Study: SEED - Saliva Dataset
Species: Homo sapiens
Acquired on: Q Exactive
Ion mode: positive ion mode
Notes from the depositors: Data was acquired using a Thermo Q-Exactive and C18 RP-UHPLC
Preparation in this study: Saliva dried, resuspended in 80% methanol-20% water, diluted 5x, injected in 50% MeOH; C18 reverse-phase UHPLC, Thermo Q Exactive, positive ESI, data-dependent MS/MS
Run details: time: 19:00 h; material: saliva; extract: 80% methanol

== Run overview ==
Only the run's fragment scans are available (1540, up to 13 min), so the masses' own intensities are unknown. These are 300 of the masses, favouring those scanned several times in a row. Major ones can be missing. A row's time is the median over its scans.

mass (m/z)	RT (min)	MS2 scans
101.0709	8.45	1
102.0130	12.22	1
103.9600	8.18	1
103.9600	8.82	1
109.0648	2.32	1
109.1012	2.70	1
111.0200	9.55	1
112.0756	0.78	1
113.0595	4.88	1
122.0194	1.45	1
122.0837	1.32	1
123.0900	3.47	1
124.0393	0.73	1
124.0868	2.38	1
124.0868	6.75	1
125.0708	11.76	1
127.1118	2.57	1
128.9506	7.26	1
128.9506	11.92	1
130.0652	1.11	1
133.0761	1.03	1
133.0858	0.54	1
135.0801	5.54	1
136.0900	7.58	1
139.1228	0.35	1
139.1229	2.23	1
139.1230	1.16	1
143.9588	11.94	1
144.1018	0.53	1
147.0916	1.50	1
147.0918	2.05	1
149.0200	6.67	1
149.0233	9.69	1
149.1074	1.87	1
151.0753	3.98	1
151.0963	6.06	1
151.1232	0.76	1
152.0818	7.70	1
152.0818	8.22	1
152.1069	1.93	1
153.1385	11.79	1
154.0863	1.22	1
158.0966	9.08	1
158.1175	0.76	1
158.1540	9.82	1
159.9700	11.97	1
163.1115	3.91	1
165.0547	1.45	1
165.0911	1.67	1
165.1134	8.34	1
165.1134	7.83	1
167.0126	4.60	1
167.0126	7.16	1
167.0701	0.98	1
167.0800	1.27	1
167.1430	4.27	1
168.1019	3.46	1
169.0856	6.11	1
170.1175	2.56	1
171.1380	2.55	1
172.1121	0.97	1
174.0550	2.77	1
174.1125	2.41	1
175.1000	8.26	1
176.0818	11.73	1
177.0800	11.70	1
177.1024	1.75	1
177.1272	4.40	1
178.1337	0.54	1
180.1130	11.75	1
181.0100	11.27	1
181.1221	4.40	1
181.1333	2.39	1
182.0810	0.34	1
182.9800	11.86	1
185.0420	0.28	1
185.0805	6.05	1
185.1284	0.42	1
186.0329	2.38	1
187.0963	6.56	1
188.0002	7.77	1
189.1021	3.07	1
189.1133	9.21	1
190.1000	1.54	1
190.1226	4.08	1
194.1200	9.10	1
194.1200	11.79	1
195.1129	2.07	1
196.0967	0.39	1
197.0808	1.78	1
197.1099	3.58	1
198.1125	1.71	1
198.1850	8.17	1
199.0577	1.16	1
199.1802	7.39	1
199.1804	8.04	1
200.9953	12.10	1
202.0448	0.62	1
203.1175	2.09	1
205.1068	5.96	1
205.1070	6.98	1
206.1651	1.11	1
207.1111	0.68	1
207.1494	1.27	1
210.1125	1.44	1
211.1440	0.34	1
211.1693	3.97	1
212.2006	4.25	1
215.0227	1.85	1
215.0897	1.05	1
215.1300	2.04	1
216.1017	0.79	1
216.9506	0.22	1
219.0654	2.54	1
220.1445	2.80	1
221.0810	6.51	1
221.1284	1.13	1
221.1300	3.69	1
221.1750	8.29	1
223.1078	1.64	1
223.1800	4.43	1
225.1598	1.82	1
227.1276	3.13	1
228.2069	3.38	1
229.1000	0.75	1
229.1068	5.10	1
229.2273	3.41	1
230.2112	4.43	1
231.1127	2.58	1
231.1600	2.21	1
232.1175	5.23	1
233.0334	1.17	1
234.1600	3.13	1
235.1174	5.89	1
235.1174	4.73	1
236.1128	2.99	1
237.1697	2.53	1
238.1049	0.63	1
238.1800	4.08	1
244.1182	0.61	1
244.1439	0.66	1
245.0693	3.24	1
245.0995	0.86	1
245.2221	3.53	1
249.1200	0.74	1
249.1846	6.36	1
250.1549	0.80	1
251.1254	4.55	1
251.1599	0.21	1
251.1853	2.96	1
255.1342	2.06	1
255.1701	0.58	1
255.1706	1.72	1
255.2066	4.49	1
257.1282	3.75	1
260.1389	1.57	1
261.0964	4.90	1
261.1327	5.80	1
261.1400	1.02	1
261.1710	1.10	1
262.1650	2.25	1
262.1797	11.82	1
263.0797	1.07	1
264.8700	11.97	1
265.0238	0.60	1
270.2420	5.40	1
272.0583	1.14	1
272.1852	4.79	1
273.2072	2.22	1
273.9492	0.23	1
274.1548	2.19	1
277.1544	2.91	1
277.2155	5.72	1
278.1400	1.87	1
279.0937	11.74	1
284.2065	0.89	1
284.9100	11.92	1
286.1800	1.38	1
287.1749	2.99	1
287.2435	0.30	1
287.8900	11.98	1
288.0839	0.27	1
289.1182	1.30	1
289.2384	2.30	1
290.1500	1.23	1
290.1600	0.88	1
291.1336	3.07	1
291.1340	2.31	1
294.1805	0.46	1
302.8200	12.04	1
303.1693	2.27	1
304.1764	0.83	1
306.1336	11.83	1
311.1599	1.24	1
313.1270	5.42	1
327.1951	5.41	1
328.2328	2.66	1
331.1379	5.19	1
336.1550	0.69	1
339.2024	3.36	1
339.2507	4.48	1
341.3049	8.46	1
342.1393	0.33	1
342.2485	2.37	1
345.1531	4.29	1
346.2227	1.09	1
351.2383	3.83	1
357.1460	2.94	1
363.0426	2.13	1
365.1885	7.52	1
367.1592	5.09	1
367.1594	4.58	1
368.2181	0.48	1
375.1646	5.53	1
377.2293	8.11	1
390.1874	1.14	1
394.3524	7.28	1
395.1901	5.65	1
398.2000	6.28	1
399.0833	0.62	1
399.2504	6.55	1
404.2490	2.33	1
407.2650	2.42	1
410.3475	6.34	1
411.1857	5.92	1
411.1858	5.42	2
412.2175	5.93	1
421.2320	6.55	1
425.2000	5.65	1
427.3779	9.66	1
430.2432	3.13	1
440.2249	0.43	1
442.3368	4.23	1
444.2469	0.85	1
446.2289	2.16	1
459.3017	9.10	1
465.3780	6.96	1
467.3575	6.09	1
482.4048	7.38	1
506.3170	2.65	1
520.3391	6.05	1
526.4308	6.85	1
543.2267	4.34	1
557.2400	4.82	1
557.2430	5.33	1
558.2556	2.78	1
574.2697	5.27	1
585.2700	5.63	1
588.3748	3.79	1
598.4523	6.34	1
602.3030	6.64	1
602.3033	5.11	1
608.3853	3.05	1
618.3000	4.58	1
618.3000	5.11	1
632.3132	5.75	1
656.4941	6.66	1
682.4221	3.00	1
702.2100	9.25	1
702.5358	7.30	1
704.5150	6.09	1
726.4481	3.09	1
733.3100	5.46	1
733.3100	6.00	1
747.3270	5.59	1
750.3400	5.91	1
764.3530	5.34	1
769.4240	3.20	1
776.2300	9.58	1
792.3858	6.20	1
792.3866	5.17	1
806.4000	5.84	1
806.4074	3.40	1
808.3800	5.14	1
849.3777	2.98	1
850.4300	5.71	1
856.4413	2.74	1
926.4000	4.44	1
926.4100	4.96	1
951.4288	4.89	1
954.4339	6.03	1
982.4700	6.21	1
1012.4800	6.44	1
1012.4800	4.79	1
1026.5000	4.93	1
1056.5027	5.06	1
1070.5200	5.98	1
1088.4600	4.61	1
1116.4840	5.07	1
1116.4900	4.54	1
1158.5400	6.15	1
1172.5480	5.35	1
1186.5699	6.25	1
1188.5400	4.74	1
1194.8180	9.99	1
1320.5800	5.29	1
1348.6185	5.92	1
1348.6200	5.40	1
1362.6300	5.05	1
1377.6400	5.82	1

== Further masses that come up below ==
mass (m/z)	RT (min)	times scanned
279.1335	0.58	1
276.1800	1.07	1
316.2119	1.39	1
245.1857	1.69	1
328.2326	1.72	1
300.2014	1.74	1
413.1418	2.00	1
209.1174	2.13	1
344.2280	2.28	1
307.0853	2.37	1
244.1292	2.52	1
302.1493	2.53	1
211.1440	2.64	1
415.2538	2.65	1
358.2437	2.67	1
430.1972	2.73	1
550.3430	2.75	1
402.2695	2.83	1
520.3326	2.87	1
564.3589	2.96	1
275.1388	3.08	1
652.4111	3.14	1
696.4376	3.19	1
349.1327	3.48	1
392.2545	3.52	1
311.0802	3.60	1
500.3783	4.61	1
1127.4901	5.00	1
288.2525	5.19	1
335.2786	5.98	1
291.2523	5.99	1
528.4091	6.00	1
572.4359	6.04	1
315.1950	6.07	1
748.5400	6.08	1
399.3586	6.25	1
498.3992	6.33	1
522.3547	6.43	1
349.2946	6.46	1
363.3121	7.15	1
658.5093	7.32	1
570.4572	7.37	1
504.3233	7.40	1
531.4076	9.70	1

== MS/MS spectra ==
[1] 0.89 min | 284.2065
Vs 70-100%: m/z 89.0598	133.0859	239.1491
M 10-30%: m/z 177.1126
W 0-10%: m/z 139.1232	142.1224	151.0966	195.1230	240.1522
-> Tentatively 3,6,9,12,15-Pentaoxaheptadecan-1-ol, CCOCCOCCOCCOCCOCCO (C12H26O6, [M+NH4]+). Likely class: Organooxygen compounds.
Peak formulas, by exact mass:
- 239.1491 C10H23O6+ loss of C2H7N
- 195.1230 C8H19O5+ loss of C4H11NO
- 151.0966 C6H15O4+
- 133.0859 C6H13O3+
- 89.0598 C4H9O2+
Ranked candidates for C12H26O6 [M+NH4]+:
- 3,6,9,12,15-Pentaoxaheptadecan-1-ol, CCOCCOCCOCCOCCOCCO: 0.54
- not listed: 0.46

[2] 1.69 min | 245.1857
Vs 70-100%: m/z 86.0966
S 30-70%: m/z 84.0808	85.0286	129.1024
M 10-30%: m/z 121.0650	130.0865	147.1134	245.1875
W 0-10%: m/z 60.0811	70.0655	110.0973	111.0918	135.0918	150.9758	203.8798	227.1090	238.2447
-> Tentatively Leucylleucine, CC(C)CC(N)C(=O)NC(CC(C)C)C(=O)O or a related isomer (C12H24N2O3, [M+H]+). Likely class: Carboxylic acids and derivatives.
Peak formulas, by exact mass:
- 245.1875 C12H25N2O3+ (precursor)
- 147.1134 C6H15N2O2+ loss of C6H10O
- 130.0865 C6H12NO2+
- 129.1024 C6H13N2O+
- 121.0650 C8H9O+
- 111.0918 C6H11N2+
- 110.0973 C7H12N+
- 86.0966 C5H12N+
- 85.0286 C4H5O2+
- 84.0808 C5H10N+
- 60.0811 C3H10N+
Ranked candidates for C12H24N2O3 [M+H]+:
- Leucylleucine, CC(C)CC(N)C(=O)NC(CC(C)C)C(=O)O: 0.11
- Isoleucylisoleucine, CCC(C)C(N)C(=O)NC(C(=O)O)C(C)CC: 0.06
- H-Leu-Ile-OH, CCC(C)C(NC(=O)C(N)CC(C)C)C(=O)O: 0.06
- H-Ile-Leu-OH, CCC(C)C(N)C(=O)NC(CC(C)C)C(=O)O: 0.03
- not listed: 0.74

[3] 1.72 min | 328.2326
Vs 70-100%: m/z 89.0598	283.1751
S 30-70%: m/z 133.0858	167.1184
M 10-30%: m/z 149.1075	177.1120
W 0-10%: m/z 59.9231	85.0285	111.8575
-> Tentatively CCOCCOCCOCCOCCOCCOCCO (C14H30O7, [M+NH4]+). Likely class: Organooxygen compounds.
Peak formulas, by exact mass:
- 283.1751 C12H27O7+ loss of C2H7N
- 177.1120 C8H17O4+
- 133.0858 C6H13O3+
- 89.0598 C4H9O2+
- 85.0285 C4H5O2+
Ranked candidates for C14H30O7 [M+NH4]+:
- CCOCCOCCOCCOCCOCCOCCO: 0.60
- not listed: 0.40

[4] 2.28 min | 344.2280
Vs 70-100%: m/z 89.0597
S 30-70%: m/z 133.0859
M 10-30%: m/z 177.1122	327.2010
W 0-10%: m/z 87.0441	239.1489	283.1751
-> Best structure, with high confidence: heptaethylene glycol, OCCOCCOCCOCCOCCOCCOCCO (C14H30O8, [M+NH4]+). Likely class: Organooxygen compounds.
Peak formulas, by exact mass:
- 327.2010 C14H31O8+ loss of NH3
- 177.1122 C8H17O4+ (*CCOCCOCCOCCO)
- 133.0859 C6H13O3+ (*CCOCCOCCO)
- 89.0597 C4H9O2+ (*CCOCCO)
Ranked candidates for C14H30O8 [M+NH4]+:
- heptaethylene glycol, OCCOCCOCCOCCOCCOCCOCCO: 0.96
- not listed: 0.04

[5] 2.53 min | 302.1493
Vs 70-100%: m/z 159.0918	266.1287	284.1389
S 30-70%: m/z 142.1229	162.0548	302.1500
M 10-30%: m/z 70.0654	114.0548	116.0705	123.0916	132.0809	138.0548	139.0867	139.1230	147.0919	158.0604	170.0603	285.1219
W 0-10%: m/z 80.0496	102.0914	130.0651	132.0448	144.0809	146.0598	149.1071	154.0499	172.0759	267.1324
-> Likely trp-pro, NC(Cc1c[nH]c2ccccc12)C(=O)N1CCCC1C(=O)O or a close isomer (C16H19N3O3, [M+H]+).
Peak formulas, by exact mass:
- 302.1500 C16H20N3O3+ (precursor)
- 284.1389 C16H18N3O2+ loss of H2O
- 266.1287 C16H16N3O+ loss of 2 H2O
- 172.0759 C11H10NO+
- 170.0603 C11H8NO+
- 162.0548 C9H8NO2+
- 159.0918 C10H11N2+
- 158.0604 C10H8NO+
- 154.0499 C7H8NO3+
- 149.1071 C9H13N2+
- 147.0919 C9H11N2+
- 146.0598 C9H8NO+
- 144.0809 C10H10N+
- 142.1229 C8H16NO+
- 139.1230 C8H15N2+
- 139.0867 C7H11N2O+
- 138.0548 C7H8NO2+
- 132.0809 C9H10N+
- 132.0448 C8H6NO+
- 130.0651 C9H8N+
- 123.0916 C7H11N2+
- 116.0705 C5H10NO2+
- 114.0548 C5H8NO2+
- 102.0914 C5H12NO+
- 80.0496 C5H6N+
- 70.0654 C4H8N+

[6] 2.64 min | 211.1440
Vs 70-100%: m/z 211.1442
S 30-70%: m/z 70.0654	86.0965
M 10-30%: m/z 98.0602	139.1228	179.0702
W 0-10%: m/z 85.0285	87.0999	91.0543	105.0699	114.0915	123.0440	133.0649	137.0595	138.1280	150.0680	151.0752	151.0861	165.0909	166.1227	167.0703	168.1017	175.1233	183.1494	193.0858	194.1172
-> Likely Cyclo(proline-leucine), CC(C)CC1NC(=O)C2CCCN2C1=O or a close isomer (C11H18N2O2, [M+H]+). Likely class: Carboxylic acids and derivatives.
Peak formulas, by exact mass:
- 211.1442 C11H19N2O2+ (precursor)
- 194.1172 C11H16NO2+ loss of NH3
- 183.1494 C10H19N2O+ loss of CO
- 175.1233 C11H15N2+ loss of 2 H2O
- 165.0909 C10H13O2+ loss of CH6N2
- 151.0752 C9H11O2+ loss of C2H8N2
- 139.1228 C8H15N2+ loss of C3H4O2
- 138.1280 C9H16N+ loss of C2H3NO2
- 137.0595 C8H9O2+ loss of C3H10N2
- 133.0649 C9H9O+
- 123.0440 C7H7O2+ loss of C4H12N2
- 114.0915 C6H12NO+ loss of C5H7NO
- 105.0699 C8H9+
- 98.0602 C5H8NO+
- 91.0543 C7H7+
- 86.0965 C5H12N+
- 70.0654 C4H8N+

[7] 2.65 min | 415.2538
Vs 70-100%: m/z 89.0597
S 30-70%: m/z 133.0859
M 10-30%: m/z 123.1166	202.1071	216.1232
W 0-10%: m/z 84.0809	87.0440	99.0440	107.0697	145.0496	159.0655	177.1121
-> Likely Nonaethylene glycol, OCCOCCOCCOCCOCCOCCOCCOCCOCCO (C18H38O10, [M+H]+). Likely class: Organooxygen compounds.
Peak formulas, by exact mass:
- 177.1121 C8H17O4+ (*CCOCCOCCOCCO)
- 145.0496 C6H9O4+
- 133.0859 C6H13O3+ (*CCOCCOCCO)
- 123.1166 C9H15+
- 89.0597 C4H9O2+ (*CCOCCO)
- 87.0440 C4H7O2+
Ranked candidates for C18H38O10 [M+H]+:
- Nonaethylene glycol, OCCOCCOCCOCCOCCOCCOCCOCCOCCO: 0.86
- not listed: 0.14

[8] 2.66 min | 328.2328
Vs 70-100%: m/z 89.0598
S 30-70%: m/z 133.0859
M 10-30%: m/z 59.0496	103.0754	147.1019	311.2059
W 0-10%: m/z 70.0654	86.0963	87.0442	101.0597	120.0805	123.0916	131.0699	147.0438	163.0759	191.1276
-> Tentatively COCCOCCOCCOCCOCCOCCOC (C14H30O7, [M+NH4]+).
Peak formulas, by exact mass:
- 311.2059 C14H31O7+ loss of NH3
- 147.1019 C7H15O3+
- 133.0859 C6H13O3+
- 103.0754 C5H11O2+
- 89.0598 C4H9O2+
- 87.0442 C4H7O2+
- 59.0496 C3H7O+
Ranked candidates for C14H30O7 [M+NH4]+:
- COCCOCCOCCOCCOCCOCCOC: 0.59
- not listed: 0.41

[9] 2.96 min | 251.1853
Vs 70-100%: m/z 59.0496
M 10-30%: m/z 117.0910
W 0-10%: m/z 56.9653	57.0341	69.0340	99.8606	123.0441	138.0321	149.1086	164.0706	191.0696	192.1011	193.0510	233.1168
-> Tentatively Tetrapropylene glycol, CC(O)COC(C)COC(C)COC(C)CO (C12H26O5, [M+H]+). Likely class: Organooxygen compounds.
Peak formulas, by exact mass:
- 117.0910 C6H13O2+
- 59.0496 C3H7O+
Ranked candidates for C12H26O5 [M+H]+:
- Tetrapropylene glycol, CC(O)COC(C)COC(C)COC(C)CO: 0.51
- CC(O)COCC(C)OC(C)COCC(C)O: 0.07
- 1-[2-[2-(2-hydroxypropoxy)propoxy]propoxy]propan-2-ol, CC(O)COCC(C)OCC(C)OCC(C)O: 0.06
- 3-[3-[3-(3-hydroxypropoxy)propoxy]propoxy]propan-1-ol, OCCCOCCCOCCCOCCCO: 0.04
- not listed: 0.32

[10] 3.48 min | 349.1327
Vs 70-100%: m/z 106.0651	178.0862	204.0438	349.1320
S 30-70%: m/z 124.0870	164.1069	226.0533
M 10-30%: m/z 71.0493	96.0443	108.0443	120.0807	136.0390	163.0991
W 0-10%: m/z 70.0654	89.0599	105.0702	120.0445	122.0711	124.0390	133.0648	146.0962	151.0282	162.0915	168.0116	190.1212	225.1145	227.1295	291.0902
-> Tentatively Cc1cc(C)nc(NS(=O)(=O)c2ccc(NC(=O)C(C)C)cc2)n1 or a related isomer (C16H20N4O3S, [M+H]+). Likely class: Benzene and substituted derivatives.
Peak formulas, by exact mass:
- 349.1320 C16H21N4O3S+ (precursor)
- 227.1295 C13H15N4+
- 226.0533 C10H12NO3S+
- 178.0862 C10H12NO2+
- 164.1069 C10H14NO+
- 163.0991 C10H13NO+•
- 162.0915 C10H12NO+
- 136.0390 C7H6NO2+
- 133.0648 C9H9O+
- 124.0870 C6H10N3+
- 124.0390 C6H6NO2+
- 120.0807 C8H10N+
- 120.0445 C7H6NO+
- 108.0443 C6H6NO+
- 106.0651 C7H8N+
- 96.0443 C5H6NO+
- 71.0493 C4H7O+

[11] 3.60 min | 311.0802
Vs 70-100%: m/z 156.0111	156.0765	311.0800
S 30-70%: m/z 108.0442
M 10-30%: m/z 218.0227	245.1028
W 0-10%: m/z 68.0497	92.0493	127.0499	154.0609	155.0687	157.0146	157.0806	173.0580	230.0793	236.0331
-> [M+H]+ of Sulfadimethoxine (C12H14N4O4S); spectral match. O(C)c1cc(NS(=O)(=O)c2ccc(N)cc2)nc(OC)n1 Could also be Sulfadoxine (COc1ncnc(NS(=O)(=O)c2ccc(N)cc2)c1OC).
Peak formulas, by exact mass:
- 311.0800 C12H15N4O4S+ (precursor)
- 245.1028 C12H13N4O2+ loss of H2O2S
- 218.0227 C6H8N3O4S+ loss of C6H7N
- 156.0765 C6H10N3O2+
- 156.0111 C6H6NO2S+
- 154.0609 C6H8N3O2+
- 127.0499 C5H7N2O2+
- 108.0442 C6H6NO+
- 92.0493 C6H6N+

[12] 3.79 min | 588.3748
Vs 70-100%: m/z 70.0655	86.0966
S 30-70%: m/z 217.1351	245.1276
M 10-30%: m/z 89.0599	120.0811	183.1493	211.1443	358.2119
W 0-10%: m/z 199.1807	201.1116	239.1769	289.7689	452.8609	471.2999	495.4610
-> Tentatively CCC(C)C(NC(=O)C1CCCN1C(=O)C(N)Cc1ccccc1)C(=O)NC(CC(C)C)C(=O)NC(C(=O)O)C(C)C or a related isomer (C31H49N5O6, [M+H]+). Likely class: Polypeptides.
Peak formulas, by exact mass:
- 358.2119 C20H28N3O3+
- 245.1276 C14H17N2O2+
- 211.1443 C11H19N2O2+
- 201.1116 C10H17O4+
- 199.1807 C11H23N2O+
- 183.1493 C10H19N2O+
- 120.0811 C8H10N+
- 86.0966 C5H12N+
- 70.0655 C4H8N+

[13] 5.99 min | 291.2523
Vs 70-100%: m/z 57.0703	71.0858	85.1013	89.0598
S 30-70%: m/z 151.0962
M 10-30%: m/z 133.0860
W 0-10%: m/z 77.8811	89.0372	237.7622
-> Likely 2-[2-(2-decoxyethoxy)ethoxy]ethanol, CCCCCCCCCCOCCOCCOCCO or a close isomer (C16H34O4, [M+H]+). Likely class: Organooxygen compounds.
Peak formulas, by exact mass:
- 151.0962 C6H15O4+
- 85.1013 C6H13+
- 71.0858 C5H11+
- 57.0703 C4H9+

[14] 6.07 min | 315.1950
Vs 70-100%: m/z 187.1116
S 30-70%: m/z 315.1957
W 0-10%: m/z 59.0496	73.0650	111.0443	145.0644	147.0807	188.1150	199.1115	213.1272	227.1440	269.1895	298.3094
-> Level 2: 1,4a-dimethyl-9-oxo-7-propan-2-yl-3,4,10,10a-tetrahydro-2H-phenanthrene-1-carboxylic acid | C20H26O3 | [M+H]+ | CC(C)c1ccc2c(c1)C(=O)CC1C(C)(C(=O)O)CCCC21C.
Peak formulas, by exact mass:
- 315.1957 C20H27O3+ (precursor)
- 269.1895 C19H25O+ loss of CH2O2
- 227.1440 C16H19O+ loss of C4H8O2
- 213.1272 C15H17O+
- 199.1115 C14H15O+
- 187.1116 C13H15O+
- 147.0807 C10H11O+
- 145.0644 C10H9O+

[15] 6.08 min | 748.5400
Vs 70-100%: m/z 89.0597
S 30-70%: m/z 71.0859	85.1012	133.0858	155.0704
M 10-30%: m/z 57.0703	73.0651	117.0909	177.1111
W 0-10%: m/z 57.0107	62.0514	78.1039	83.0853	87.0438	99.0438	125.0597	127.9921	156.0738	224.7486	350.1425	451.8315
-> Tentatively CCCCCCCCCCOCCOCCOCCOCCOCCOCCOCCOCCOCCOCCOCCOCCOCCO or a related isomer (C36H74O14, [M+NH4]+). Likely class: Organooxygen compounds.
Peak formulas, by exact mass:
- 155.0704 C8H11O3+
- 133.0858 C6H13O3+
- 125.0597 C7H9O2+
- 117.0909 C6H13O2+
- 99.0438 C5H7O2+
- 89.0597 C4H9O2+
- 87.0438 C4H7O2+
- 85.1012 C6H13+
- 83.0853 C6H11+
- 73.0651 C4H9O+
- 71.0859 C5H11+
- 57.0703 C4H9+

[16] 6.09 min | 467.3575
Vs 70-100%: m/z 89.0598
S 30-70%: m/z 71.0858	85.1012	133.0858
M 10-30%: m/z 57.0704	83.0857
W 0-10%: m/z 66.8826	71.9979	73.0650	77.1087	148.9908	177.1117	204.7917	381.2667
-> Tentatively CCCCCCCCCCOCCOCCOCCOCCOCCOCCOCCO or a related isomer (C24H50O8, [M+H]+). Likely class: Organooxygen compounds.
Peak formulas, by exact mass:
- 133.0858 C6H13O3+
- 89.0598 C4H9O2+
- 85.1012 C6H13+
- 83.0857 C6H11+
- 73.0650 C4H9O+
- 71.0858 C5H11+
- 57.0704 C4H9+

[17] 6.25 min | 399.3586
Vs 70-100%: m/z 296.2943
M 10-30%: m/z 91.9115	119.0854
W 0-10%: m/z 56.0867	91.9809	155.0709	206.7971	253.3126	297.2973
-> Likely pendecamaine, CCCCCCCCCCCCCCCC(=O)NCCC[N+](C)(C)CC(=O)[O-] or a close isomer (C23H46N2O3, [M+H]+).
Peak formulas, by exact mass:
- 296.2943 C19H38NO+
- 155.0709 C8H11O3+
- 119.0854 C9H11+

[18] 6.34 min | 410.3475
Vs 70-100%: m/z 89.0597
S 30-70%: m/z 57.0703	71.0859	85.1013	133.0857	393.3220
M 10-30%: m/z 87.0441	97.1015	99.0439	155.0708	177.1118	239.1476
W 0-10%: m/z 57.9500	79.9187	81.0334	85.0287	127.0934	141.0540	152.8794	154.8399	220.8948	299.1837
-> Tentatively 2-[2-[2-[2-(2-undecoxyethoxy)ethoxy]ethoxy]ethoxy]ethanol, CCCCCCCCCCCOCCOCCOCCOCCOCCO or a related isomer (C21H44O6, [M+NH4]+). Likely class: Organooxygen compounds.
Peak formulas, by exact mass:
- 393.3220 C21H45O6+ loss of NH3
- 155.0708 C8H11O3+
- 141.0540 C7H9O3+
- 99.0439 C5H7O2+
- 97.1015 C7H13+
- 87.0441 C4H7O2+
- 85.1013 C6H13+
- 85.0287 C4H5O2+
- 81.0334 C5H5O+
- 71.0859 C5H11+
- 57.0703 C4H9+

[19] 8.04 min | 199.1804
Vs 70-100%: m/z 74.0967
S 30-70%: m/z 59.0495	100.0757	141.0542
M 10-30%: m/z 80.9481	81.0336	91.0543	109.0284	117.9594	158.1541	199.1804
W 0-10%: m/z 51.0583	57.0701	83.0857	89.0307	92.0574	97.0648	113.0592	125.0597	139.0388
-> Tentatively 3-cyclohexyl-1,1-diethylurea, CCN(CC)C(=O)NC1CCCCC1 (C11H22N2O, [M+H]+). Likely class: Organic carbonic acids and derivatives.
Peak formulas, by exact mass:
- 199.1804 C11H23N2O+ (precursor)
- 158.1541 C9H20NO+ loss of C2H3N
- 100.0757 C5H10NO+ loss of C6H13N
- 97.0648 C6H9O+
- 91.0543 C7H7+
- 83.0857 C6H11+
- 81.0336 C5H5O+
- 74.0967 C4H12N+
- 59.0495 C3H7O+
- 57.0701 C4H9+
Ranked candidates for C11H22N2O [M+H]+:
- 3-cyclohexyl-1,1-diethylurea, CCN(CC)C(=O)NC1CCCCC1: 0.51
- not listed: 0.49

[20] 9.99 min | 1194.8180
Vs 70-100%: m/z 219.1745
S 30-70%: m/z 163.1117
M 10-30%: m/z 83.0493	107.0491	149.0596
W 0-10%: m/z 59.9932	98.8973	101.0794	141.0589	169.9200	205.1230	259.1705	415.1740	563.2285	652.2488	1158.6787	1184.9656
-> Likely Antioxidant 1010, CC(C)(C)c1cc(CCC(=O)OCC(COC(=O)CCc2cc(C(C)(C)C)c(O)c(C(C)(C)C)c2)(COC(=O)CCc2cc(C(C)(C)C)c(O)c(C(C)(C)C)c2)COC(=O)CCc2cc(C(C)(C)C)c(O)c(C(C)(C)C)c2)cc(C(C)(C)C)c1O (C73H108O12, [M+NH4]+).
Peak formulas, by exact mass:
- 415.1740 C23H27O7+
- 219.1745 C15H23O+ (*Cc1cc(C(C)(C)C)c(O)c(C(C)(C)C)c1)
- 205.1230 C13H17O2+
- 163.1117 C11H15O+
- 149.0596 C9H9O2+
- 107.0491 C7H7O+ hydroxybenzyl
- 83.0493 C5H7O+
Ranked candidates for C73H108O12 [M+NH4]+:
- Antioxidant 1010, CC(C)(C)c1cc(CCC(=O)OCC(COC(=O)CCc2cc(C(C)(C)C)c(O)c(C(C)(C)C)c2)(COC(=O)CCc2cc(C(C)(C)C)c(O)c(C(C)(C)C)c2)COC(=O)CCc2cc(C(C)(C)C)c(O)c(C(C)(C)C)c2)cc(C(C)(C)C)c1O: 0.89
- not listed: 0.11

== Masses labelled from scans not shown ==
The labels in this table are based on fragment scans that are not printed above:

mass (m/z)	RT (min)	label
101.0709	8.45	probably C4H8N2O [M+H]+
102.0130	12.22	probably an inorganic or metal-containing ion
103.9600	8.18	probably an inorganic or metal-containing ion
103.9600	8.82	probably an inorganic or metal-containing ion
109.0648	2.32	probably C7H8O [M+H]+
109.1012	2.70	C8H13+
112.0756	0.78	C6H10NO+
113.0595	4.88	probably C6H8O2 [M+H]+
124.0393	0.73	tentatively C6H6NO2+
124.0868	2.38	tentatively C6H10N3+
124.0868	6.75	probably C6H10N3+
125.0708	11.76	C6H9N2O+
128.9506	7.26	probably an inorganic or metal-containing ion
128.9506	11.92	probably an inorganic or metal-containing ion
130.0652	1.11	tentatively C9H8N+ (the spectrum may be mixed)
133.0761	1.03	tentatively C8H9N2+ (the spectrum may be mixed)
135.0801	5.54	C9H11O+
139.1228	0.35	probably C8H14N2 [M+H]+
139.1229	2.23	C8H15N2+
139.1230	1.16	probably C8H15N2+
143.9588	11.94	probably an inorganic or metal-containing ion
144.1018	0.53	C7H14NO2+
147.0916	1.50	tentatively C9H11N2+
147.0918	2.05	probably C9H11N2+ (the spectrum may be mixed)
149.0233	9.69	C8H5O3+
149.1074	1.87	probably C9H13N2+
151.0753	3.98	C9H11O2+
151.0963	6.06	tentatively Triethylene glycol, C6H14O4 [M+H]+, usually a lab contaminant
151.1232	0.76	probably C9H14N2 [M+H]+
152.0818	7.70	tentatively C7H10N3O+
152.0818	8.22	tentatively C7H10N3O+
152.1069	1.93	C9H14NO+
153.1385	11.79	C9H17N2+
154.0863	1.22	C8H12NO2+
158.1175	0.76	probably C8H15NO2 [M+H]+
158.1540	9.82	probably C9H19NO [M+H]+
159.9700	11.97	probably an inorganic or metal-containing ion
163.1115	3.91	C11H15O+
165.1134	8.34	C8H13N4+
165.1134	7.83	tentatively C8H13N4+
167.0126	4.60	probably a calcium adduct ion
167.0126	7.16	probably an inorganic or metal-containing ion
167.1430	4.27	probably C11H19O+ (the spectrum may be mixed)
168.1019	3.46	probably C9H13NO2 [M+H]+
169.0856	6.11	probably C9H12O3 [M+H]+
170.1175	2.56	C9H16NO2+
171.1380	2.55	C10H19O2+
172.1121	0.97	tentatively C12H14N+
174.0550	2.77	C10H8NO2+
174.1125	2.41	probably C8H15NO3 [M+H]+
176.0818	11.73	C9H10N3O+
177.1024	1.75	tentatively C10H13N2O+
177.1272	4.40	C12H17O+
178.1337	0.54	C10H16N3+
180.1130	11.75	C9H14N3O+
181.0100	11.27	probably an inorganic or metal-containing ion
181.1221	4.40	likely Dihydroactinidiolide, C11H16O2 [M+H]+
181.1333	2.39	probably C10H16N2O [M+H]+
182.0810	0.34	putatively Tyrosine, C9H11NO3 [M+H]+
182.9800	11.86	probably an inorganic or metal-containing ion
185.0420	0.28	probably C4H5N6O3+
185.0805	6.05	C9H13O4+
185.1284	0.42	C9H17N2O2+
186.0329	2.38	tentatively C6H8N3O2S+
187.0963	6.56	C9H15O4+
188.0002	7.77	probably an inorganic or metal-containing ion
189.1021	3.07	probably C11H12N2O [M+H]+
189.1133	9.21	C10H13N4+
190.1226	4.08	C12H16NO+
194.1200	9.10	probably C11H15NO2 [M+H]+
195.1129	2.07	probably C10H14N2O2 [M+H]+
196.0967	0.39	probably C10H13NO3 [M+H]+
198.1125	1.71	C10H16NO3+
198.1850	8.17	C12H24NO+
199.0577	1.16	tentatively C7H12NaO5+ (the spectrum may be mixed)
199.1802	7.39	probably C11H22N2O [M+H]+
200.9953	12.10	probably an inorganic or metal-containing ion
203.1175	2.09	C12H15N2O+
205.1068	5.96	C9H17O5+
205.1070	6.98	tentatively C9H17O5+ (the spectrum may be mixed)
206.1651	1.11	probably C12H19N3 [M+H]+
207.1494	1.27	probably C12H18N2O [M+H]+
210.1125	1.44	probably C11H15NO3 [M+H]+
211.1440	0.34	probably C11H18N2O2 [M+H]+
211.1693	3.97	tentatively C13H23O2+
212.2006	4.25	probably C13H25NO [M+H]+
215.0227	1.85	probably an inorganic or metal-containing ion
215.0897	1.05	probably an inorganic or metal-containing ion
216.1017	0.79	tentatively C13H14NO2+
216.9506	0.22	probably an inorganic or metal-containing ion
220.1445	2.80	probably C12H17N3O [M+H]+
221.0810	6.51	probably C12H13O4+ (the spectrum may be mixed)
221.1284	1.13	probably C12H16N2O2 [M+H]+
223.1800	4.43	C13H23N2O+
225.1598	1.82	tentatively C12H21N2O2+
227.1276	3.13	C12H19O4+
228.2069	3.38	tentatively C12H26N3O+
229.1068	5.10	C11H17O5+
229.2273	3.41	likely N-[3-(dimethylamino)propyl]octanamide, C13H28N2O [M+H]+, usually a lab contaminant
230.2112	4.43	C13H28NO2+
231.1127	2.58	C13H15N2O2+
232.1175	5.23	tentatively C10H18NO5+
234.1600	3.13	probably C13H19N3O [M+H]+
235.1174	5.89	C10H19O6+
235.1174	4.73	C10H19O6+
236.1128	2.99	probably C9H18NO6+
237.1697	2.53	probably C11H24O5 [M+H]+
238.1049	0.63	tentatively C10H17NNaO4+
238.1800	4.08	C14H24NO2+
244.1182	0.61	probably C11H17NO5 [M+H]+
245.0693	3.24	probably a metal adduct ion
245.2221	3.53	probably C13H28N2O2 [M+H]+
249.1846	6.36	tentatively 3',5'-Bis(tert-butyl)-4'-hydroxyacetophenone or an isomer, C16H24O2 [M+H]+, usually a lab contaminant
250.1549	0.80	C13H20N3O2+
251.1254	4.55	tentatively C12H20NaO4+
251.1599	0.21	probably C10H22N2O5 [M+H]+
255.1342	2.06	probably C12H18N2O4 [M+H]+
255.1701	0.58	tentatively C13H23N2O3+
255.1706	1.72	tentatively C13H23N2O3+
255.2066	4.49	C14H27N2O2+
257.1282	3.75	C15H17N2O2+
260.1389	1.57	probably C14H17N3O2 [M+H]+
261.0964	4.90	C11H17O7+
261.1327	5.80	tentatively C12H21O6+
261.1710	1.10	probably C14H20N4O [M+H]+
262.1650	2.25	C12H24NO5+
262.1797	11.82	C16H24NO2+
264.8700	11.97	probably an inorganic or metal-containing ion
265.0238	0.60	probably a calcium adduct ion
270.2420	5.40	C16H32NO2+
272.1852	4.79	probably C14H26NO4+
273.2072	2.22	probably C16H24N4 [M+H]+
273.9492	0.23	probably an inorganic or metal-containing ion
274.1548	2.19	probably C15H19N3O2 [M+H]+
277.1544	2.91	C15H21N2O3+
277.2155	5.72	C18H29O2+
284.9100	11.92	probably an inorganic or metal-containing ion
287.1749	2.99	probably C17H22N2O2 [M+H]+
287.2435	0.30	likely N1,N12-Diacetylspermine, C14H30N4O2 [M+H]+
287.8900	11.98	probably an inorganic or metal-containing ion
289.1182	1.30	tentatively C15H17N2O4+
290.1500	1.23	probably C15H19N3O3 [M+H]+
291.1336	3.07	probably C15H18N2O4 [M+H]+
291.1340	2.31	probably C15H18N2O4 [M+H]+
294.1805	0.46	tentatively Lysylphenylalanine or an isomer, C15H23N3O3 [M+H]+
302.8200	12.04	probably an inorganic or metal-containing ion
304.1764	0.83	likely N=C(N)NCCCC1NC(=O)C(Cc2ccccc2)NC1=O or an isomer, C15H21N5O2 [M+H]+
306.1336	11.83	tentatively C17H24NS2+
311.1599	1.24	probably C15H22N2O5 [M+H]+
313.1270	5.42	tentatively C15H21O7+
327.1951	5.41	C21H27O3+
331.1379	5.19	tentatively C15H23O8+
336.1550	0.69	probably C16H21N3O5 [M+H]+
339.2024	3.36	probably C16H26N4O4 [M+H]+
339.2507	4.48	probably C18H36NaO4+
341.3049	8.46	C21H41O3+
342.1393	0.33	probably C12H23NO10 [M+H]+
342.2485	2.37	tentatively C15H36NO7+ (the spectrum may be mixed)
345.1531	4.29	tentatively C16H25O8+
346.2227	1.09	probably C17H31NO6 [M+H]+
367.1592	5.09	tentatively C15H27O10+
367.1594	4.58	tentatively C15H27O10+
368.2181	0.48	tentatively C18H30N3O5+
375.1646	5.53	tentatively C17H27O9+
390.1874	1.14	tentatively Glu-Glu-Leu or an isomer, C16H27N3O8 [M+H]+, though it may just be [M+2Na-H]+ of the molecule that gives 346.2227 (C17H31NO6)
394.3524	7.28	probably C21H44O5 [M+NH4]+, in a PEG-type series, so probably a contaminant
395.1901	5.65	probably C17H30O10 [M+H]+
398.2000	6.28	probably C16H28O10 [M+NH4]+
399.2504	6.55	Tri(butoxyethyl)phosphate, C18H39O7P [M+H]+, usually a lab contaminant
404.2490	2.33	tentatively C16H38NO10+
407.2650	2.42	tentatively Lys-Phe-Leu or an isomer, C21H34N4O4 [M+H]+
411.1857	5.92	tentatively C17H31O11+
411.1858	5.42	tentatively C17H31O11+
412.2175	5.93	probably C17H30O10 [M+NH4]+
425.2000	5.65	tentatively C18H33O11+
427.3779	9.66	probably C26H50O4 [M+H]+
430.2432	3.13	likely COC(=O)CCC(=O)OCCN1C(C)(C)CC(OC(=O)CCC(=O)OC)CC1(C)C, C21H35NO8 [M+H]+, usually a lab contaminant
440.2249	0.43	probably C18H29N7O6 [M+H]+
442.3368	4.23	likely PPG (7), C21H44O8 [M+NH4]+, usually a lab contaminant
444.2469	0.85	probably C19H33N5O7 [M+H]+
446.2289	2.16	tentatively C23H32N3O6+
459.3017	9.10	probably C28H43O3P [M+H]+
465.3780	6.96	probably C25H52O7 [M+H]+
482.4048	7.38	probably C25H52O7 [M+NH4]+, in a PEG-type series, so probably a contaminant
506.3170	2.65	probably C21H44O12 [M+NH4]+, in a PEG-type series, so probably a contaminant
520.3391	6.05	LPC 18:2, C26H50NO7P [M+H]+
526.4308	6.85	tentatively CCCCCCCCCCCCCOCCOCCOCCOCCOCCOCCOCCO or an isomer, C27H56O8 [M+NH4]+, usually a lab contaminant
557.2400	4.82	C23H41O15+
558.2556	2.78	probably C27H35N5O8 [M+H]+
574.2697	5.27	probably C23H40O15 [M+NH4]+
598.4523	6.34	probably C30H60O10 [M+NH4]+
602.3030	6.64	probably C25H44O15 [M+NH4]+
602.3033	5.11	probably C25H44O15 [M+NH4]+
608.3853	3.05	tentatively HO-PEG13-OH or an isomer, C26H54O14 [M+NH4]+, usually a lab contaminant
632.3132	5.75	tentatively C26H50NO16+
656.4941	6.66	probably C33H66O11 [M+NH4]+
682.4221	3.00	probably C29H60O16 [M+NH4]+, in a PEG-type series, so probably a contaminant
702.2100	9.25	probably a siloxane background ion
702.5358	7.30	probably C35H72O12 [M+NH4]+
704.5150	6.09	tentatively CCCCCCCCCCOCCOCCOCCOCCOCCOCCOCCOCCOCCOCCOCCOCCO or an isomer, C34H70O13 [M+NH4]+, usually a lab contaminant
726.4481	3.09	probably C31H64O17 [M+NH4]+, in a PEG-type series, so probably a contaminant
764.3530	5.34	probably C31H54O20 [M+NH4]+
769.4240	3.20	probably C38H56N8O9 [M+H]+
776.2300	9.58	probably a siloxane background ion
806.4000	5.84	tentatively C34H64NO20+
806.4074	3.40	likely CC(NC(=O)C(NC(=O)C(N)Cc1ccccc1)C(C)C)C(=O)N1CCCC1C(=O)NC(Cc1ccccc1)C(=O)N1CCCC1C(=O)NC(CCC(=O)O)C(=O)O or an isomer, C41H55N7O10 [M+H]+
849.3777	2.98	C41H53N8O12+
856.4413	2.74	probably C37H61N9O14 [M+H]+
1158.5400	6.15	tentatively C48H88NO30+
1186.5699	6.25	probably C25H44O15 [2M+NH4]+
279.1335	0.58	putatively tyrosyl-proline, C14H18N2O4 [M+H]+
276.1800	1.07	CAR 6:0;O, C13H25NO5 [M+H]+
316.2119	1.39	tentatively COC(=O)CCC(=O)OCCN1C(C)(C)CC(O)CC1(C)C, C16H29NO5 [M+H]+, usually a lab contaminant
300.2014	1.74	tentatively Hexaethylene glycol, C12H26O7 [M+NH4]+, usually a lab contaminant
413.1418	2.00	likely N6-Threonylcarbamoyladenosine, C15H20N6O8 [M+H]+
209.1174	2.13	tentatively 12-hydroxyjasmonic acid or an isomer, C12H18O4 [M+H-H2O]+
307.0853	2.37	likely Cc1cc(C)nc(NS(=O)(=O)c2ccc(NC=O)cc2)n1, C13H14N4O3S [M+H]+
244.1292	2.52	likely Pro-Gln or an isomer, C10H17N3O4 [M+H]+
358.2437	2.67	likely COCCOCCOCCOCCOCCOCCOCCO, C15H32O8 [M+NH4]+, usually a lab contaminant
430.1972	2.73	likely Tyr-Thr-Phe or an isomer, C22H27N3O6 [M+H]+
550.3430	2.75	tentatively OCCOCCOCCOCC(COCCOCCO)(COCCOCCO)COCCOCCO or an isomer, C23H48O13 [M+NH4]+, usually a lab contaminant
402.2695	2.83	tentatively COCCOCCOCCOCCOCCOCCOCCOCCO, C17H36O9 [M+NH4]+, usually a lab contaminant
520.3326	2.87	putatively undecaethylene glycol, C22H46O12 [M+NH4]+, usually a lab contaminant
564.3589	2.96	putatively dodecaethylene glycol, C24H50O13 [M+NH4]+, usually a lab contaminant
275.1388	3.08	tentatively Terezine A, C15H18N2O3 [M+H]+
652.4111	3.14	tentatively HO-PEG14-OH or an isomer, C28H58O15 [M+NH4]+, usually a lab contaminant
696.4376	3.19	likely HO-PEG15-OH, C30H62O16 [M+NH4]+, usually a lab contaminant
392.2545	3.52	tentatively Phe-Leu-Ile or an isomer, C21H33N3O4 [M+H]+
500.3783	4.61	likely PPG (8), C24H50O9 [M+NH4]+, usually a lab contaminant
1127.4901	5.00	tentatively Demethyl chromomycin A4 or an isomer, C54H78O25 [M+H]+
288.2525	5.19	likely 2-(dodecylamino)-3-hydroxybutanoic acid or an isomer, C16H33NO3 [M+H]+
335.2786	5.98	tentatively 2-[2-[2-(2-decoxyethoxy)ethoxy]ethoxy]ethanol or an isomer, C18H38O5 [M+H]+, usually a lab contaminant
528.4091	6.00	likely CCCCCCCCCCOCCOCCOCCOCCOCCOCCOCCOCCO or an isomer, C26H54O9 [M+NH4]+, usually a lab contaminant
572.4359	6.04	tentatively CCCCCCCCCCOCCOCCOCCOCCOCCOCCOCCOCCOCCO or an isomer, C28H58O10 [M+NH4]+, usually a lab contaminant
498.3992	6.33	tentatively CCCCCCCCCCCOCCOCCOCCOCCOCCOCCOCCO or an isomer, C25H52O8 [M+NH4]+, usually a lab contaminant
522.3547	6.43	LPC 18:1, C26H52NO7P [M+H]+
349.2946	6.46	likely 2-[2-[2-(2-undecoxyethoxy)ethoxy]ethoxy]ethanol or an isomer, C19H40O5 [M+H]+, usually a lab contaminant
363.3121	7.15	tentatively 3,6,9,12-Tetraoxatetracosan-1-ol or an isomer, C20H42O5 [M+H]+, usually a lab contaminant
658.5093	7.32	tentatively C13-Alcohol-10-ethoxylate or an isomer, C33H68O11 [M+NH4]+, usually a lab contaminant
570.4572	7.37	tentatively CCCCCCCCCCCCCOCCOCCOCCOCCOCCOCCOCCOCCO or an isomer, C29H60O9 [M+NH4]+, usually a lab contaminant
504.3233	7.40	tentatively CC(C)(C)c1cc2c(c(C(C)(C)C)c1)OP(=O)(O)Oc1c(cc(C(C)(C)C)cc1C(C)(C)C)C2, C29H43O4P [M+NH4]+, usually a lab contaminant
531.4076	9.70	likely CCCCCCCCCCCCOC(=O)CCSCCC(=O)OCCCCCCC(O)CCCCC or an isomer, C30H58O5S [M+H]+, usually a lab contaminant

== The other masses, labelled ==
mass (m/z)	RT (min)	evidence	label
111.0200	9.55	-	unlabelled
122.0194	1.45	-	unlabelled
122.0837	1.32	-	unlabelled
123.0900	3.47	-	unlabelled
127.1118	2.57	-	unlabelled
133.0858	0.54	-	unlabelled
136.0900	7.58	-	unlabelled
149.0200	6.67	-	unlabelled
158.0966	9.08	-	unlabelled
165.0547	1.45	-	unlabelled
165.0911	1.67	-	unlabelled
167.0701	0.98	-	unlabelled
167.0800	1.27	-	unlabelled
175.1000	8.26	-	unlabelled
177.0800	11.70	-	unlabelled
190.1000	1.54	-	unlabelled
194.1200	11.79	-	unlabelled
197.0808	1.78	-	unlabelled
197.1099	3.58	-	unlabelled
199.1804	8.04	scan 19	tentatively 3-cyclohexyl-1,1-diethylurea, C11H22N2O [M+H]+
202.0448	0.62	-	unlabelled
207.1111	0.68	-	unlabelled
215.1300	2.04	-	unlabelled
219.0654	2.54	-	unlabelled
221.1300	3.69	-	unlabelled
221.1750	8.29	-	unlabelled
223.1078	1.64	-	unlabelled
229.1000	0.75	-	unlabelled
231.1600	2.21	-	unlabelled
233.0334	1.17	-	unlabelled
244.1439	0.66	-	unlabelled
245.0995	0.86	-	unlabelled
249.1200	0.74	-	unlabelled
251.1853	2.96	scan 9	tentatively Tetrapropylene glycol, C12H26O5 [M+H]+, usually a lab contaminant
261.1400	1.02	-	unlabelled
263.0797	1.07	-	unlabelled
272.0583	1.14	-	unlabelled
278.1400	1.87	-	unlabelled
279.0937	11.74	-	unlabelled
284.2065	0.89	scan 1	tentatively 3,6,9,12,15-Pentaoxaheptadecan-1-ol, C12H26O6 [M+NH4]+, usually a lab contaminant
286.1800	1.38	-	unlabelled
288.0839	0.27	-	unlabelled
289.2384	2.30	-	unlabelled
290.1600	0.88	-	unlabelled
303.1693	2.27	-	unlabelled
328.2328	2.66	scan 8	tentatively COCCOCCOCCOCCOCCOCCOC, C14H30O7 [M+NH4]+, usually a lab contaminant
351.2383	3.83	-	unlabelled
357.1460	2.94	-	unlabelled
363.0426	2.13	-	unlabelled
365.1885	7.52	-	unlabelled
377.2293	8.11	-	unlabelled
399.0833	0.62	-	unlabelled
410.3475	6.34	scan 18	tentatively 2-[2-[2-[2-(2-undecoxyethoxy)ethoxy]ethoxy]ethoxy]ethanol or an isomer, C21H44O6 [M+NH4]+, usually a lab contaminant
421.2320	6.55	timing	probably [M+Na]+ of the molecule that gives 399.2504 (Tri(butoxyethyl)phosphate), usually a lab contaminant
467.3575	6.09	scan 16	tentatively CCCCCCCCCCOCCOCCOCCOCCOCCOCCOCCO or an isomer, C24H50O8 [M+H]+, usually a lab contaminant
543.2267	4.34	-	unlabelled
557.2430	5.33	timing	probably [M+H]+ of the molecule that gives 574.2697 (C23H40O15)
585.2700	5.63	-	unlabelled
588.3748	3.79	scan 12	tentatively CCC(C)C(NC(=O)C1CCCN1C(=O)C(N)Cc1ccccc1)C(=O)NC(CC(C)C)C(=O)NC(C(=O)O)C(C)C or an isomer, C31H49N5O6 [M+H]+
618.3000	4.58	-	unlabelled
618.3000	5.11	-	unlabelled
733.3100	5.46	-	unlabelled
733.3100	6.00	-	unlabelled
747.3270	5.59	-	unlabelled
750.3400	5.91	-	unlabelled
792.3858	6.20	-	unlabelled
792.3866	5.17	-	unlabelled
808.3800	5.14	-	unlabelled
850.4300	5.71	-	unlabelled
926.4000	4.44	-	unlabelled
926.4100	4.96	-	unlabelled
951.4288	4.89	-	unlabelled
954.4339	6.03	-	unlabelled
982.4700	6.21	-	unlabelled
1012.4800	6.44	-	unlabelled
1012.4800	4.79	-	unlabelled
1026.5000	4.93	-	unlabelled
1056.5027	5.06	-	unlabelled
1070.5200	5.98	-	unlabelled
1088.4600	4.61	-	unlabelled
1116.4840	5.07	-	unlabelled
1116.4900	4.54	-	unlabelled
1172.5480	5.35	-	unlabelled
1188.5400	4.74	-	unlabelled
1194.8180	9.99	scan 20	likely Antioxidant 1010, C73H108O12 [M+NH4]+, usually a lab contaminant
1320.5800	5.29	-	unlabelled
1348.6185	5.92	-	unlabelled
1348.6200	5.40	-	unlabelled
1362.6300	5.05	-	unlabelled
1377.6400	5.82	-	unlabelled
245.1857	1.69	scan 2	tentatively Leucylleucine or an isomer, C12H24N2O3 [M+H]+
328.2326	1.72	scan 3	tentatively CCOCCOCCOCCOCCOCCOCCO, C14H30O7 [M+NH4]+, usually a lab contaminant
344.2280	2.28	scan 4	heptaethylene glycol, C14H30O8 [M+NH4]+, usually a lab contaminant
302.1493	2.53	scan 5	likely trp-pro or an isomer, C16H19N3O3 [M+H]+
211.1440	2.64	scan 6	likely Cyclo(proline-leucine) or an isomer, C11H18N2O2 [M+H]+
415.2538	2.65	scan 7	likely Nonaethylene glycol, C18H38O10 [M+H]+, usually a lab contaminant
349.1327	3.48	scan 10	tentatively Cc1cc(C)nc(NS(=O)(=O)c2ccc(NC(=O)C(C)C)cc2)n1 or an isomer, C16H20N4O3S [M+H]+
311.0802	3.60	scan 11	putatively Sulfadimethoxine or an isomer, C12H14N4O4S [M+H]+, often an added standard
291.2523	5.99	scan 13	likely 2-[2-(2-decoxyethoxy)ethoxy]ethanol or an isomer, C16H34O4 [M+H]+, usually a lab contaminant
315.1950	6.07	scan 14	putatively 1,4a-dimethyl-9-oxo-7-propan-2-yl-3,4,10,10a-tetrahydro-2H-phenanthrene-1-carboxylic acid, C20H26O3 [M+H]+
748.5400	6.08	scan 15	tentatively CCCCCCCCCCOCCOCCOCCOCCOCCOCCOCCOCCOCCOCCOCCOCCOCCO or an isomer, C36H74O14 [M+NH4]+, usually a lab contaminant
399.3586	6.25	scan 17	likely pendecamaine or an isomer, C23H46N2O3 [M+H]+, usually a lab contaminant

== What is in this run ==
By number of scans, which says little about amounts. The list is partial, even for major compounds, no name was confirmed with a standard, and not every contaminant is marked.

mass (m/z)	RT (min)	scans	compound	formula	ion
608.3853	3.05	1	tentatively HO-PEG13-OH or an isomer, usually a lab contaminant	C26H54O14	[M+NH4]+
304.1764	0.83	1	likely N=C(N)NCCCC1NC(=O)C(Cc2ccccc2)NC1=O or an isomer	C15H21N5O2	[M+H]+
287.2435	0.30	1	likely N1,N12-Diacetylspermine	C14H30N4O2	[M+H]+
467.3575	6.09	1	tentatively CCCCCCCCCCOCCOCCOCCOCCOCCOCCOCCO or an isomer, usually a lab contaminant	C24H50O8	[M+H]+
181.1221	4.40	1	likely Dihydroactinidiolide	C11H16O2	[M+H]+
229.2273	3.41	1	likely N-[3-(dimethylamino)propyl]octanamide, usually a lab contaminant	C13H28N2O	[M+H]+
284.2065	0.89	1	tentatively 3,6,9,12,15-Pentaoxaheptadecan-1-ol, usually a lab contaminant	C12H26O6	[M+NH4]+
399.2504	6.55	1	Tri(butoxyethyl)phosphate, usually a lab contaminant	C18H39O7P	[M+H]+
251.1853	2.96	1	tentatively Tetrapropylene glycol, usually a lab contaminant	C12H26O5	[M+H]+
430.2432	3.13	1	likely COC(=O)CCC(=O)OCCN1C(C)(C)CC(OC(=O)CCC(=O)OC)CC1(C)C, usually a lab contaminant	C21H35NO8	[M+H]+
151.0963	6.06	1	tentatively Triethylene glycol, usually a lab contaminant	C6H14O4	[M+H]+
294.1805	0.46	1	tentatively Lysylphenylalanine or an isomer	C15H23N3O3	[M+H]+
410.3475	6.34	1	tentatively 2-[2-[2-[2-(2-undecoxyethoxy)ethoxy]ethoxy]ethoxy]ethanol or an isomer, usually a lab contaminant	C21H44O6	[M+NH4]+
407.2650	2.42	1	tentatively Lys-Phe-Leu or an isomer	C21H34N4O4	[M+H]+
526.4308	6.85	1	tentatively CCCCCCCCCCCCCOCCOCCOCCOCCOCCOCCOCCO or an isomer, usually a lab contaminant	C27H56O8	[M+NH4]+
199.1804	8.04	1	tentatively 3-cyclohexyl-1,1-diethylurea	C11H22N2O	[M+H]+
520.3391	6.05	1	LPC 18:2	C26H50NO7P	[M+H]+
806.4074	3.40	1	likely CC(NC(=O)C(NC(=O)C(N)Cc1ccccc1)C(C)C)C(=O)N1CCCC1C(=O)NC(Cc1ccccc1)C(=O)N1CCCC1C(=O)NC(CCC(=O)O)C(=O)O or an isomer	C41H55N7O10	[M+H]+
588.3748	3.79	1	tentatively CCC(C)C(NC(=O)C1CCCN1C(=O)C(N)Cc1ccccc1)C(=O)NC(CC(C)C)C(=O)NC(C(=O)O)C(C)C or an isomer	C31H49N5O6	[M+H]+
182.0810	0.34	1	putatively Tyrosine	C9H11NO3	[M+H]+
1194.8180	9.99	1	likely Antioxidant 1010, usually a lab contaminant	C73H108O12	[M+NH4]+
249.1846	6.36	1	tentatively 3',5'-Bis(tert-butyl)-4'-hydroxyacetophenone or an isomer, usually a lab contaminant	C16H24O2	[M+H]+
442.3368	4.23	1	likely PPG (7), usually a lab contaminant	C21H44O8	[M+NH4]+
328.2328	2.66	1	tentatively COCCOCCOCCOCCOCCOCCOC, usually a lab contaminant	C14H30O7	[M+NH4]+
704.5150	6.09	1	tentatively CCCCCCCCCCOCCOCCOCCOCCOCCOCCOCCOCCOCCOCCOCCOCCO or an isomer, usually a lab contaminant	C34H70O13	[M+NH4]+
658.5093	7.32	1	tentatively C13-Alcohol-10-ethoxylate or an isomer, usually a lab contaminant	C33H68O11	[M+NH4]+
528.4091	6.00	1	likely CCCCCCCCCCOCCOCCOCCOCCOCCOCCOCCOCCO or an isomer, usually a lab contaminant	C26H54O9	[M+NH4]+
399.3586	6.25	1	likely pendecamaine or an isomer, usually a lab contaminant	C23H46N2O3	[M+H]+
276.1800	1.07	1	CAR 6:0;O	C13H25NO5	[M+H]+
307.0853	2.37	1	likely Cc1cc(C)nc(NS(=O)(=O)c2ccc(NC=O)cc2)n1	C13H14N4O3S	[M+H]+
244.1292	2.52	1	likely Pro-Gln or an isomer	C10H17N3O4	[M+H]+
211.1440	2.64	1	likely Cyclo(proline-leucine) or an isomer	C11H18N2O2	[M+H]+
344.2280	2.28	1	heptaethylene glycol, usually a lab contaminant	C14H30O8	[M+NH4]+
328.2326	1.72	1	tentatively CCOCCOCCOCCOCCOCCOCCO, usually a lab contaminant	C14H30O7	[M+NH4]+
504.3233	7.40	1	tentatively CC(C)(C)c1cc2c(c(C(C)(C)C)c1)OP(=O)(O)Oc1c(cc(C(C)(C)C)cc1C(C)(C)C)C2, usually a lab contaminant	C29H43O4P	[M+NH4]+
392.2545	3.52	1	tentatively Phe-Leu-Ile or an isomer	C21H33N3O4	[M+H]+
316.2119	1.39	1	tentatively COC(=O)CCC(=O)OCCN1C(C)(C)CC(O)CC1(C)C, usually a lab contaminant	C16H29NO5	[M+H]+
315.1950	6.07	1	putatively 1,4a-dimethyl-9-oxo-7-propan-2-yl-3,4,10,10a-tetrahydro-2H-phenanthrene-1-carboxylic acid	C20H26O3	[M+H]+
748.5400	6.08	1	tentatively CCCCCCCCCCOCCOCCOCCOCCOCCOCCOCCOCCOCCOCCOCCOCCOCCO or an isomer, usually a lab contaminant	C36H74O14	[M+NH4]+
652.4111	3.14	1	tentatively HO-PEG14-OH or an isomer, usually a lab contaminant	C28H58O15	[M+NH4]+
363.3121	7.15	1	tentatively 3,6,9,12-Tetraoxatetracosan-1-ol or an isomer, usually a lab contaminant	C20H42O5	[M+H]+
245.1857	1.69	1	tentatively Leucylleucine or an isomer	C12H24N2O3	[M+H]+
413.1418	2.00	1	likely N6-Threonylcarbamoyladenosine	C15H20N6O8	[M+H]+
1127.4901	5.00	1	tentatively Demethyl chromomycin A4 or an isomer	C54H78O25	[M+H]+
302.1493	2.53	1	likely trp-pro or an isomer	C16H19N3O3	[M+H]+
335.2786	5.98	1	tentatively 2-[2-[2-(2-decoxyethoxy)ethoxy]ethoxy]ethanol or an isomer, usually a lab contaminant	C18H38O5	[M+H]+
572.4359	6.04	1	tentatively CCCCCCCCCCOCCOCCOCCOCCOCCOCCOCCOCCOCCO or an isomer, usually a lab contaminant	C28H58O10	[M+NH4]+
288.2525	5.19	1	likely 2-(dodecylamino)-3-hydroxybutanoic acid or an isomer	C16H33NO3	[M+H]+
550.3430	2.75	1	tentatively OCCOCCOCCOCC(COCCOCCO)(COCCOCCO)COCCOCCO or an isomer, usually a lab contaminant	C23H48O13	[M+NH4]+
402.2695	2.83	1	tentatively COCCOCCOCCOCCOCCOCCOCCOCCO, usually a lab contaminant	C17H36O9	[M+NH4]+
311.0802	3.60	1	putatively Sulfadimethoxine or an isomer, often an added standard	C12H14N4O4S	[M+H]+
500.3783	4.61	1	likely PPG (8), usually a lab contaminant	C24H50O9	[M+NH4]+
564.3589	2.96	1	putatively dodecaethylene glycol, usually a lab contaminant	C24H50O13	[M+NH4]+
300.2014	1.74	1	tentatively Hexaethylene glycol, usually a lab contaminant	C12H26O7	[M+NH4]+
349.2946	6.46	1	likely 2-[2-[2-(2-undecoxyethoxy)ethoxy]ethoxy]ethanol or an isomer, usually a lab contaminant	C19H40O5	[M+H]+
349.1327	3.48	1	tentatively Cc1cc(C)nc(NS(=O)(=O)c2ccc(NC(=O)C(C)C)cc2)n1 or an isomer	C16H20N4O3S	[M+H]+
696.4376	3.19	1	likely HO-PEG15-OH, usually a lab contaminant	C30H62O16	[M+NH4]+
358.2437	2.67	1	likely COCCOCCOCCOCCOCCOCCOCCO, usually a lab contaminant	C15H32O8	[M+NH4]+
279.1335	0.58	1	putatively tyrosyl-proline	C14H18N2O4	[M+H]+
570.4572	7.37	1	tentatively CCCCCCCCCCCCCOCCOCCOCCOCCOCCOCCOCCOCCO or an isomer, usually a lab contaminant	C29H60O9	[M+NH4]+
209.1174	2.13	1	tentatively 12-hydroxyjasmonic acid or an isomer	C12H18O4	[M+H-H2O]+
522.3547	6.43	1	LPC 18:1	C26H52NO7P	[M+H]+
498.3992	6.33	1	tentatively CCCCCCCCCCCOCCOCCOCCOCCOCCOCCOCCO or an isomer, usually a lab contaminant	C25H52O8	[M+NH4]+
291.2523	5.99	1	likely 2-[2-(2-decoxyethoxy)ethoxy]ethanol or an isomer, usually a lab contaminant	C16H34O4	[M+H]+
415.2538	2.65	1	likely Nonaethylene glycol, usually a lab contaminant	C18H38O10	[M+H]+
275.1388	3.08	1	tentatively Terezine A	C15H18N2O3	[M+H]+
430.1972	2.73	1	likely Tyr-Thr-Phe or an isomer	C22H27N3O6	[M+H]+
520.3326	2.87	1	putatively undecaethylene glycol, usually a lab contaminant	C22H46O12	[M+NH4]+
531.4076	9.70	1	likely CCCCCCCCCCCCOC(=O)CCSCCC(=O)OCCCCCCC(O)CCCCC or an isomer, usually a lab contaminant	C30H58O5S	[M+H]+